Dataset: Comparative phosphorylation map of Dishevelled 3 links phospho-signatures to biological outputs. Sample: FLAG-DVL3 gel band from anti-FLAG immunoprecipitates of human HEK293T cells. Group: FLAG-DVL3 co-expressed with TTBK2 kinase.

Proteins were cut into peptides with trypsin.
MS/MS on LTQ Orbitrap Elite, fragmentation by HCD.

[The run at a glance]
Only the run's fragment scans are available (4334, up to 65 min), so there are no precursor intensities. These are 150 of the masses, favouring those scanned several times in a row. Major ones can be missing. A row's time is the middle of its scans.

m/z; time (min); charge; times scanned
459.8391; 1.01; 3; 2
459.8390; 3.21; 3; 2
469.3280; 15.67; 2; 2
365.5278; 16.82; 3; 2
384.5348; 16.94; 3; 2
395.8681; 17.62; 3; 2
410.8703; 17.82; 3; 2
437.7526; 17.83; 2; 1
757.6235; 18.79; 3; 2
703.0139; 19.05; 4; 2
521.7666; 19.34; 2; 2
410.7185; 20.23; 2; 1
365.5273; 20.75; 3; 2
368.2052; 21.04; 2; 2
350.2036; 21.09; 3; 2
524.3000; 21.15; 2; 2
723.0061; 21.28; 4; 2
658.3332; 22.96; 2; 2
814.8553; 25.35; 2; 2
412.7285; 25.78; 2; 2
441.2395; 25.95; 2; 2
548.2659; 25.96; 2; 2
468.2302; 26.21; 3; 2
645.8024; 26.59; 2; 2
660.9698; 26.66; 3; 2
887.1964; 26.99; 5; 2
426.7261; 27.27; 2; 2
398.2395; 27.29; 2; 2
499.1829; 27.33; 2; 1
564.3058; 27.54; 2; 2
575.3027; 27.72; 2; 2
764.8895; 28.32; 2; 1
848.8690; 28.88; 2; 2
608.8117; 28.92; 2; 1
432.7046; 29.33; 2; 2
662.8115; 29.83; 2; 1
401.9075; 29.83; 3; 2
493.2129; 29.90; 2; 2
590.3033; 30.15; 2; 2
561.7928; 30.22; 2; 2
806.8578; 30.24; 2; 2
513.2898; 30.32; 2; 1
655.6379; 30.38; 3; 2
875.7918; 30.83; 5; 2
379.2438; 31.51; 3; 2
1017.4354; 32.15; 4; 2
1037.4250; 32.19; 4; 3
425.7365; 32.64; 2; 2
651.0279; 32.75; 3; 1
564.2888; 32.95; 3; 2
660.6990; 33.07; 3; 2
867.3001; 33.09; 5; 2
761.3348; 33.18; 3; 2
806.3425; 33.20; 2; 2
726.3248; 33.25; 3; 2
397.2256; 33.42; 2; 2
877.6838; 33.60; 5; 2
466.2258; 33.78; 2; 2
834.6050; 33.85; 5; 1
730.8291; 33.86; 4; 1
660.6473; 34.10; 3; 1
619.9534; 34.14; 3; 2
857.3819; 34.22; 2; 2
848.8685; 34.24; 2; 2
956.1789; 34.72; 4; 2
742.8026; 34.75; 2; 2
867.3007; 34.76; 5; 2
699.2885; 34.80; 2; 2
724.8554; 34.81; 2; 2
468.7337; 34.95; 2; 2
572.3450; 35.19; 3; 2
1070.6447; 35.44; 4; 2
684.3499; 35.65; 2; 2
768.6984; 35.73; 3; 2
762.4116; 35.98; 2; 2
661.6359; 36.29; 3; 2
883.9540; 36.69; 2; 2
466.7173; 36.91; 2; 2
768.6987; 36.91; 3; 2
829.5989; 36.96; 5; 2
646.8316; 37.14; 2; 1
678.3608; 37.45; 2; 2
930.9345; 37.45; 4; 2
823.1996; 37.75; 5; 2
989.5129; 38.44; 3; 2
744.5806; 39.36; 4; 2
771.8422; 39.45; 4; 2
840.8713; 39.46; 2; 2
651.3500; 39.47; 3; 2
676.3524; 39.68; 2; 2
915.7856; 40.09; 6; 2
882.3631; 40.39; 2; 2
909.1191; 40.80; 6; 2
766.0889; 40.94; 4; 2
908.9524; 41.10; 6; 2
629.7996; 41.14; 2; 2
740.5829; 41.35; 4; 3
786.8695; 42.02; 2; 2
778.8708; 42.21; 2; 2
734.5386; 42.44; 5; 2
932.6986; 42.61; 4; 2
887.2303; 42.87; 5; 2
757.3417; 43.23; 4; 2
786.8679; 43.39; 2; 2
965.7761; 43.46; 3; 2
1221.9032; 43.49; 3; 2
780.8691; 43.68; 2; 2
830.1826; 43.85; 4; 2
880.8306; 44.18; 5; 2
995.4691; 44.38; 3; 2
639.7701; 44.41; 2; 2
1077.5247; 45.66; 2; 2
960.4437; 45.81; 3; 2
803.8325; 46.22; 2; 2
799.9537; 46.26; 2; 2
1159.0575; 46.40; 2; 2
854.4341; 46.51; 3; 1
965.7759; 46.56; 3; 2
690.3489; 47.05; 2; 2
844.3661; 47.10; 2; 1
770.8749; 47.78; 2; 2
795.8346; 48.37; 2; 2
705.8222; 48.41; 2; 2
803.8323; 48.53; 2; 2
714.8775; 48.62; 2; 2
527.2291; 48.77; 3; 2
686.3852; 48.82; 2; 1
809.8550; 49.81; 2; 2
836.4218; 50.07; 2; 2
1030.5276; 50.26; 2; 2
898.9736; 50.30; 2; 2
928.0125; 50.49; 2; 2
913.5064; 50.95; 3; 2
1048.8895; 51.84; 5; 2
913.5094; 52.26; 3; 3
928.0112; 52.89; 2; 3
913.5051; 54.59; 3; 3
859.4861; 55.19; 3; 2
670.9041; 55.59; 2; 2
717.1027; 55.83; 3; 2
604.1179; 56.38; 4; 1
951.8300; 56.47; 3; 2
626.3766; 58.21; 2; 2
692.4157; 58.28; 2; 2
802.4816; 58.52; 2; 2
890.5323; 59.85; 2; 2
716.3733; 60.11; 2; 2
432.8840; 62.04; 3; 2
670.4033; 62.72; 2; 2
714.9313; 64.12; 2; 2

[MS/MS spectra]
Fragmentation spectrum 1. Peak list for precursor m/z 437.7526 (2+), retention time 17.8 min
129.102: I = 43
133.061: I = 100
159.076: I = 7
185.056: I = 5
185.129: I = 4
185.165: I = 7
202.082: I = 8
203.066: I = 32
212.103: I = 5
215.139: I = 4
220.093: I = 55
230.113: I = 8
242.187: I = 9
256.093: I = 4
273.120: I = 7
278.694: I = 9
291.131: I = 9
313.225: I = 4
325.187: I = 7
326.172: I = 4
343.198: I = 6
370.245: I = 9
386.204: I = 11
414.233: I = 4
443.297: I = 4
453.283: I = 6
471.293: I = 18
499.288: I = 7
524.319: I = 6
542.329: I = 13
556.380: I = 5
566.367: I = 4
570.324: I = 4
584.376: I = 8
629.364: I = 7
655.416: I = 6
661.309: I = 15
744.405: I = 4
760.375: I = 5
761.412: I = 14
Fragment annotation:
  133.061 y1
  159.076 AS internal
  185.129 IA internal
  202.082 y2-H2O
  203.066 y2-NH3
  212.103 QT-H2O internal
  215.139 TI internal
  220.093 y2
  230.113 QT internal
  242.187 b2
  273.120 y3-H2O
  291.131 y3
  325.187 QTI-H2O internal
  343.198 QTI internal
  370.245 b3
  386.204 y4-H2O
  414.233 QTIA internal
  443.297 a4
  453.283 b4-H2O
  471.293 b4
  556.380 a5
  566.367 b5-H2O
  584.376 b5
  655.416 b6
  761.412 y7
Peptide call: IKQTIASN [firm]

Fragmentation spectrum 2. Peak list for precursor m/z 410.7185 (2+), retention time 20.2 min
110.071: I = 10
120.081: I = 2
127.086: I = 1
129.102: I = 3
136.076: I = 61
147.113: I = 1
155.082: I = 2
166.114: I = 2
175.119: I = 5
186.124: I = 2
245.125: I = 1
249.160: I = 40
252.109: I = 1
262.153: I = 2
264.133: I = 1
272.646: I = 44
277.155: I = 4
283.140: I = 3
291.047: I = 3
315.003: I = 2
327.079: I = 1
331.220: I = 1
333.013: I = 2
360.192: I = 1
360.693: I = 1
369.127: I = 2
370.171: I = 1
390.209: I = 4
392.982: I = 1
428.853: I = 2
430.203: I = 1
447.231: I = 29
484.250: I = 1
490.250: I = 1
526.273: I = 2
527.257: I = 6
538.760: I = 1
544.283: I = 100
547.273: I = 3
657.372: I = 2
Fragment annotation:
  127.086 PG-CO internal
  136.076 Imm-Y
  155.082 PG internal
  175.119 y1
  245.125 y2-NH3
  249.160 a2
  262.153 y2
  264.133 y5-NH3²⁺
  272.646 y5²⁺
  277.155 b2
  283.140 PGQ internal
  370.171 PGQS internal
  390.209 y3
  430.203 y4-NH3
  447.231 y4
  526.273 y5-H2O
  527.257 y5-NH3
  544.283 y5
  657.372 y6
Peptide call: YLPGQSR [firm]

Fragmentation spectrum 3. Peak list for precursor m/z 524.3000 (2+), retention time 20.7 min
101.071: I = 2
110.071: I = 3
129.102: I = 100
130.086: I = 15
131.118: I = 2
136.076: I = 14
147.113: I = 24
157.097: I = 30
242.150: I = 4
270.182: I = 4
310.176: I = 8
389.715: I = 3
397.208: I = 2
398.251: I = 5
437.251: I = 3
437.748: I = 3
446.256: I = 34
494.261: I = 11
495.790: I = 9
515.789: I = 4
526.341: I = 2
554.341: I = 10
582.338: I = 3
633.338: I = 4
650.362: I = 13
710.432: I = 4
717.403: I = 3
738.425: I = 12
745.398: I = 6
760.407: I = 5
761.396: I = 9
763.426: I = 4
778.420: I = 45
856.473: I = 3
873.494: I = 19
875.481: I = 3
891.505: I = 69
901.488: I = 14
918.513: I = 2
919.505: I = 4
Fragment annotation:
  101.071 Imm-Q
  129.102 a2
  130.086 y1-NH3
  136.076 Imm-Y
  147.113 y1
  157.097 b2
  242.150 LQ internal
  270.182 b3
  310.176 y2
  389.715 y6²⁺
  397.208 y3
  398.251 LQR internal
  437.251 y7-H2O²⁺
  437.748 y7-NH3²⁺
  446.256 y7²⁺
  494.261 y4
  495.790 y8²⁺
  515.789 precursor-NH3²⁺
  554.341 b5
  633.338 y5-NH3
  650.362 y5
  710.432 a7
  738.425 b7
  760.407 y6-H2O
  761.396 y6-NH3
  778.420 y6
  873.494 y7-H2O
  891.505 y7
  901.488 b8
Peptide call: GVLQRPSYK [firm]

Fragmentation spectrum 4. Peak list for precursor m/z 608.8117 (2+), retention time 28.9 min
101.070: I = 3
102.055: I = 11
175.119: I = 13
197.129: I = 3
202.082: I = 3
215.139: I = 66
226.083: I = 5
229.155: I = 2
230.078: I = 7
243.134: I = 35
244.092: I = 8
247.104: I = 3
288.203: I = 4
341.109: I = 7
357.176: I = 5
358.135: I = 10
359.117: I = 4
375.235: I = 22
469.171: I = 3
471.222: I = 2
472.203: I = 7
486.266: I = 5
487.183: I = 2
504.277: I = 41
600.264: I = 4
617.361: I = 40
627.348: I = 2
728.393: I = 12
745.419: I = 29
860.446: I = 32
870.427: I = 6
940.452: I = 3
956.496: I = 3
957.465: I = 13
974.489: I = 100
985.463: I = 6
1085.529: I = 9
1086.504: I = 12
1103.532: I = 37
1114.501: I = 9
Fragment annotation:
  101.070 Imm-Q
  102.055 Imm-E
  175.119 y1
  202.082 ND-CO internal
  215.139 a2
  226.083 EN-H2O internal
  230.078 ND internal
  243.134 b2
  244.092 EN internal
  288.203 y2
  341.109 END-H2O internal
  357.176 b3
  358.135 NDQ internal
  359.117 END internal
  375.235 y3
  471.222 NDQI internal
  472.203 b4
  486.266 y4-H2O
  504.277 y4
  600.264 b5
  617.361 y5
  728.393 y6-NH3
  745.419 y6
  860.446 y7
  957.465 y8-NH3
  974.489 y8
  1085.529 y9-H2O
  1086.504 y9-NH3
  1103.532 y9
Peptide call: LENDQIESLR [firm]

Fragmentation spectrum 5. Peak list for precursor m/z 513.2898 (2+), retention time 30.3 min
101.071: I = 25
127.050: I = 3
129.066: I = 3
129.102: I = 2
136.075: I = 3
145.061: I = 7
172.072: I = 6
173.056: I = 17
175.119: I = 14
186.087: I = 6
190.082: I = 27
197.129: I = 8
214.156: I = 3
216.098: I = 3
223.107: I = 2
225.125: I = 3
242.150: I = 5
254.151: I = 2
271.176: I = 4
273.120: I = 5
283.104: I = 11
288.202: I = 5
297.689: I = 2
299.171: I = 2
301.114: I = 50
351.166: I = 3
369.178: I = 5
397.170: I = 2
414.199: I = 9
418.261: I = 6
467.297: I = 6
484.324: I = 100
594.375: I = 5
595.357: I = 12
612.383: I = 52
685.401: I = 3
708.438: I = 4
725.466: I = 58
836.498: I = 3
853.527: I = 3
Fragment annotation:
  101.071 Imm-Q
  145.061 a2
  173.056 b2
  175.119 y1
  186.087 GQ internal
  197.129 PV internal
  214.156 QL-CO internal
  242.150 QL internal
  271.176 y2-NH3
  273.120 a3
  283.104 b3-H2O
  288.202 y2
  299.171 GQL internal
  301.114 b3
  397.170 b4-NH3
  414.199 b4
  467.297 y4-NH3
  484.324 y4
  595.357 y5-NH3
  612.383 y5
  708.438 y6-NH3
  725.466 y6
  836.498 y7-NH3
  853.527 y7
Peptide call: DGQLQPVLR [firm]

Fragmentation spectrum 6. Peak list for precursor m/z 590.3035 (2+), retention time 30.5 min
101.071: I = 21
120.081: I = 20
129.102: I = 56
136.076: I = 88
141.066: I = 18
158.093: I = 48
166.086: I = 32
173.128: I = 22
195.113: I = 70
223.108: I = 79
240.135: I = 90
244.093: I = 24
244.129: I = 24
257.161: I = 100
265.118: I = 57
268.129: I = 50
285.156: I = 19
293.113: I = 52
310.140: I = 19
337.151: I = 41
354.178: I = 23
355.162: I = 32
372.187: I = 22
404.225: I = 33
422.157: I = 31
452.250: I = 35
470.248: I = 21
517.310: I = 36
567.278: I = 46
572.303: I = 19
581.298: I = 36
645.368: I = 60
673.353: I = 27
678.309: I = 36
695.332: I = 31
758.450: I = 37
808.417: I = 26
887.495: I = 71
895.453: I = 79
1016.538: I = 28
Fragment annotation:
  101.071 Imm-Q
  136.076 Imm-Y
  158.093 y1-NH3
  265.118 a2
  293.113 b2
  404.225 y4
  422.157 b3
  517.310 y5
  581.298 precursor-H2O²⁺
  645.368 y6
  758.450 y7
  887.495 y8
  1016.538 y9
Peptide call: YEELQITAGR [firm]

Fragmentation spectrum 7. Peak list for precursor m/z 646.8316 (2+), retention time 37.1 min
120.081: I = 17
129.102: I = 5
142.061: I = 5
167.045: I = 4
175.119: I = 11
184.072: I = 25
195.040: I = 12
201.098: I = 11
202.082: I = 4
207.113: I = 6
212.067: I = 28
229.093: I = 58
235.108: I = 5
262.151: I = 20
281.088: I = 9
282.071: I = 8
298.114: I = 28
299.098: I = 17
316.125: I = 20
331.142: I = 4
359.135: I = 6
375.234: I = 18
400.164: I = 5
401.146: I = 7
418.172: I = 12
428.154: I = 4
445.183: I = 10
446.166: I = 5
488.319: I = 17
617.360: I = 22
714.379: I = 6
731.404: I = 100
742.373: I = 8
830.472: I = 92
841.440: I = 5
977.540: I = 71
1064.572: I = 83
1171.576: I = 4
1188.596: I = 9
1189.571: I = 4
Fragment annotation:
  120.081 Imm-F
  175.119 y1
  184.072 NS-H2O internal
  201.098 a2
  202.082 NS internal
  207.113 SF-CO internal
  212.067 b2-NH3
  229.093 b2
  235.108 SF internal
  262.151 y2
  298.114 b3-H2O
  299.098 b3-NH3
  316.125 b3
  375.234 y3
  445.183 b4-H2O
  446.166 b4-NH3
  488.319 y4
  617.360 y5
  714.379 y6-NH3
  731.404 y6
  830.472 y7
  977.540 y8
  1064.572 y9
Peptide call: NNSFVNEIISR [firm]

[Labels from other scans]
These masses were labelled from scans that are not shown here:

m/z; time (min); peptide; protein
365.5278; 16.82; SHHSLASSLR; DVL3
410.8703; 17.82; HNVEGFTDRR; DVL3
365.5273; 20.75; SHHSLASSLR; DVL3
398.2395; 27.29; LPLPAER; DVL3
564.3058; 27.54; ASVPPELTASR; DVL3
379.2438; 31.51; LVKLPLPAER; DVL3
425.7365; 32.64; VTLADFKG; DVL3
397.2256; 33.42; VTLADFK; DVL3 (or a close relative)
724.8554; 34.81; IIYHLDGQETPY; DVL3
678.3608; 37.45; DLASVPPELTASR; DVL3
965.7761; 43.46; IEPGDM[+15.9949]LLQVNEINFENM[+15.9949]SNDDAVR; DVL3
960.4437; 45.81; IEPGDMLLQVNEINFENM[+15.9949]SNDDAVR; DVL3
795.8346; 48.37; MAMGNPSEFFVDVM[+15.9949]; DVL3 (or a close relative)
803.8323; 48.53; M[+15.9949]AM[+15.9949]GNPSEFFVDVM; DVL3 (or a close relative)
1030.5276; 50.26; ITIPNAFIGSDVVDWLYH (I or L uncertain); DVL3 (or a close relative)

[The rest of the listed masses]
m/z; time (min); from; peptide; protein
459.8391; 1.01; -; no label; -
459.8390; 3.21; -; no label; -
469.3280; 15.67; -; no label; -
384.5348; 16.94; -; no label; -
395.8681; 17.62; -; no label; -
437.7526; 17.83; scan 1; IKQTIASN; PRSS1 of Bos taurus, a contaminant
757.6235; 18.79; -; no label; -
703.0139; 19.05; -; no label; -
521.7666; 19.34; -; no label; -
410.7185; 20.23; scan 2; YLPGQSR; CDC5L
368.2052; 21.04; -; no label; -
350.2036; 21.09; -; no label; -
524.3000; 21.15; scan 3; GVLQRPSYK; DVL3
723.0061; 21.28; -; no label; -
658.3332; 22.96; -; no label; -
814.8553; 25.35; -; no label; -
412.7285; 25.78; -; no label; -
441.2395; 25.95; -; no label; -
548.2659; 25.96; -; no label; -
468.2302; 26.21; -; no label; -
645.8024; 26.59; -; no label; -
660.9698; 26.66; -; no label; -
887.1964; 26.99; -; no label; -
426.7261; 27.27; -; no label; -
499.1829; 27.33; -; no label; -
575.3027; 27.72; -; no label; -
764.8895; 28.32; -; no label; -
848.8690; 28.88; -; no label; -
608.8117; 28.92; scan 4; LENDQIESLR; MARS1
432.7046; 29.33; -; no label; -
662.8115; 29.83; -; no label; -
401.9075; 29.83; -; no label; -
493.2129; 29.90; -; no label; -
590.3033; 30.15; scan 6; YEELQITAGR; KRT1 (or a close relative), a contaminant
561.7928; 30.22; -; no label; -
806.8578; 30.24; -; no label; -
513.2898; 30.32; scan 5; DGQLQPVLR; WDR6
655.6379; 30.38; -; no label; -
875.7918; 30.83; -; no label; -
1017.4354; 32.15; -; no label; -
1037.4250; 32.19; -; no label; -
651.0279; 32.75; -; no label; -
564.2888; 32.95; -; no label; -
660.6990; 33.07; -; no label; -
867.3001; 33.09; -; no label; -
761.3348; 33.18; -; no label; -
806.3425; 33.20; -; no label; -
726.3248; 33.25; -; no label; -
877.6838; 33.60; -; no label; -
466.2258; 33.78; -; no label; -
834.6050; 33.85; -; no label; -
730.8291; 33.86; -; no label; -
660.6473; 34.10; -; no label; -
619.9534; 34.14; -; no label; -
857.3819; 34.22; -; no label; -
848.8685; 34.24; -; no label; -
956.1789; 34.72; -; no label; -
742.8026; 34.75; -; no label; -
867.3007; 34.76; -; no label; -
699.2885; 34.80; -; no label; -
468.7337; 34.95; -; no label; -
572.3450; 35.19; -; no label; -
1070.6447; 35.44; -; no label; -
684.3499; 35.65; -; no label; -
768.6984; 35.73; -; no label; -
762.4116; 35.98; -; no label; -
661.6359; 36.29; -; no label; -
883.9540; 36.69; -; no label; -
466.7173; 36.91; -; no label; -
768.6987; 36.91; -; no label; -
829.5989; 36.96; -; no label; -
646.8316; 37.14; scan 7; NNSFVNEIISR; MSH2
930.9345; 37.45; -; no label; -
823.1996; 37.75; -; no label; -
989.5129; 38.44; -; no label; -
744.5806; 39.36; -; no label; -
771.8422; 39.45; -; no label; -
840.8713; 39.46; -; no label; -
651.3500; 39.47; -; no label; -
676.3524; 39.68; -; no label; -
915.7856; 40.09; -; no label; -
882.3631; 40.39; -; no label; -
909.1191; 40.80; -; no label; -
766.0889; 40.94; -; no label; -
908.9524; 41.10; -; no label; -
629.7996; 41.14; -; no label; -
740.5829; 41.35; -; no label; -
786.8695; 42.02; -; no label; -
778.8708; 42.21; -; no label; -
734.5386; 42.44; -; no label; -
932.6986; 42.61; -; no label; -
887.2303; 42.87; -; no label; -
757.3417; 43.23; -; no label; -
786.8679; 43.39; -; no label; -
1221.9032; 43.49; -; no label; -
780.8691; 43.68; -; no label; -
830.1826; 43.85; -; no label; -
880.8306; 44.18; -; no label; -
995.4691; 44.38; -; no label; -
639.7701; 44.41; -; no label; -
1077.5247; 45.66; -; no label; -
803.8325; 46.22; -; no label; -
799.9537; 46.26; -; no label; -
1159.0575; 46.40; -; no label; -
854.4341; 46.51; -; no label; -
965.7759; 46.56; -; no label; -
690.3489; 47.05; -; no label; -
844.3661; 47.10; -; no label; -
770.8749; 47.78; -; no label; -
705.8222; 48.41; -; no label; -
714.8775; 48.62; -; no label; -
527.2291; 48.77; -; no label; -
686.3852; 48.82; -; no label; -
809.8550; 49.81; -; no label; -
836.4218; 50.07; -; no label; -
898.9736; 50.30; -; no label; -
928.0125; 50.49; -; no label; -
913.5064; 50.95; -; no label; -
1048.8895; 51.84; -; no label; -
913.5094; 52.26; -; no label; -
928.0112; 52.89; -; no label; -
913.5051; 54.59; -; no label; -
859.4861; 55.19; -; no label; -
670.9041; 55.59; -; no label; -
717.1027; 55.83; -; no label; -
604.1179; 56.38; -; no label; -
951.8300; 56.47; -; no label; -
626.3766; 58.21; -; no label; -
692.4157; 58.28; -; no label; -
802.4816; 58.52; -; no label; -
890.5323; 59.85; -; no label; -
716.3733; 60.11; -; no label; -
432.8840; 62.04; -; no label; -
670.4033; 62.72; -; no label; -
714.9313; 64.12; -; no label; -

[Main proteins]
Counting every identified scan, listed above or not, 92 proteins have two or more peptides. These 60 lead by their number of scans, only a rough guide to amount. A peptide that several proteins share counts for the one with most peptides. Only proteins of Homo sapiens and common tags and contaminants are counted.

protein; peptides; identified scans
Segment polarity protein dishevelled homolog DVL-3 (DVL3, Q92997); 73; 125
AP-2 complex subunit alpha-1 (AP2A1, O95782); 38; 39
C-1-tetrahydrofolate synthase, cytoplasmic (MTHFD1, P11586); 37; 39
Heterogeneous nuclear ribonucleoprotein U-like protein 1 (HNRNPUL1, Q9BUJ2); 30; 36
DNA replication licensing factor MCM3 (MCM3, P25205); 29; 29
RNA cytosine C(5)-methyltransferase NSUN2 (NSUN2, Q08J23); 27; 29
AP-2 complex subunit beta (AP2B1, P63010); 27; 27
Cell division cycle 5-like protein (CDC5L, Q99459); 24; 24
Elongation factor 2 (EEF2, P13639); 24; 24
AP-2 complex subunit alpha-2 (AP2A2, O94973); 20; 24
N-alpha-acetyltransferase 15, NatA auxiliary subunit (NAA15, Q9BXJ9); 21; 22
Eukaryotic translation initiation factor 3 subunit C (EIF3C, Q99613); 20; 20
Staphylococcal nuclease domain-containing protein 1 (SND1, Q7KZF4); 20; 20
DNA replication licensing factor MCM6 (MCM6, Q14566); 18; 19
Nucleolin (NCL, P19338); 17; 17
Keratin, type II cytoskeletal 1 (KRT1, P04264), a common contaminant; 17; 17
Chymotrypsinogen A (P00766, Bos taurus), a common contaminant; 16; 17
DNA replication licensing factor MCM4 (MCM4, P33991); 15; 17
Puromycin-sensitive aminopeptidase (NPEPPS, P55786); 16; 16
Kinesin-like protein KIF2A (KIF2A, O00139); 15; 15
Coatomer subunit beta' (COPB2, P35606); 13; 13
Keratin, type I cytoskeletal 10 (KRT10, P13645), a common contaminant; 13; 13
Transcription intermediary factor 1-beta (TRIM28, Q13263); 12; 13
Double-stranded RNA-specific adenosine deaminase (ADAR, P55265); 11; 12
Methionine--tRNA ligase, cytoplasmic (MARS1, P56192); 11; 11
Endoplasmin (HSP90B1, P14625); 11; 11
DNA mismatch repair protein Msh2 (MSH2, P43246); 11; 11
26S proteasome non-ATPase regulatory subunit 2 (PSMD2, Q13200); 11; 11
Exosome complex component 10 (EXOSC10, Q01780); 10; 10
Zinc finger CCCH-type antiviral protein 1 (ZC3HAV1, Q7Z2W4); 10; 10
Exportin-2 (CSE1L, P55060); 10; 10
Keratin, type II cytoskeletal 2 epidermal (KRT2, P35908), a common contaminant; 10; 10
Neutral alpha-glucosidase AB (GANAB, Q14697); 9; 9
Pre-mRNA-processing factor 6 (PRPF6, O94906); 9; 9
Interleukin enhancer-binding factor 3 (ILF3, Q12906); 8; 9
Keratin, type I cytoskeletal 9 (KRT9, P35527), a common contaminant; 8; 8
DNA ligase 3 (LIG3, P49916); 8; 8
Coatomer subunit beta (COPB1, P53618); 7; 8
Sodium/potassium-transporting ATPase subunit alpha-1 (ATP1A1, P05023); 7; 7
Alanine--tRNA ligase, cytoplasmic (AARS1, P49588); 7; 7
General transcription factor 3C polypeptide 3 (GTF3C3, Q9Y5Q9); 7; 7
Coatomer subunit gamma-1 (COPG1, Q9Y678); 7; 7
Probable ATP-dependent RNA helicase DDX23 (DDX23, Q9BUQ8); 7; 7
Isoleucine--tRNA ligase, mitochondrial (IARS2, Q9NSE4); 7; 7
tRNA (34-2'-O)-methyltransferase regulator WDR6 (WDR6, Q9NNW5); 7; 7
Trypsin (P00761, Sus scrofa), a common contaminant; 7; 7
Cleavage and polyadenylation specificity factor subunit 2 (CPSF2, Q9P2I0); 6; 6
Peptidyl-prolyl cis-trans isomerase G (PPIG, Q13427); 6; 6
RNA-binding protein EWS (EWSR1, Q01844); 6; 6
Lymphoid-specific helicase (HELLS, Q9NRZ9); 6; 6
Albumin (ALB, P02769, Bos taurus), a common contaminant; 6; 6
Heat shock protein HSP 90-beta (HSP90AB1, P08238); 5; 5
Inositol polyphosphate 5-phosphatase OCRL (OCRL, Q01968); 5; 5
Zinc phosphodiesterase ELAC protein 2 (ELAC2, Q9BQ52); 5; 5
Monofunctional C1-tetrahydrofolate synthase, mitochondrial (MTHFD1L, Q6UB35); 5; 5
Lon protease homolog, mitochondrial (LONP1, P36776); 5; 5
ATP-dependent DNA/RNA helicase DHX36 (DHX36, Q9H2U1); 5; 5
Serine protease 1 (PRSS1, P00760, Bos taurus), a common contaminant; 5; 5
Catenin delta-1 (CTNND1, O60716); 4; 4
RNA-binding protein FUS (FUS, P35637); 4; 4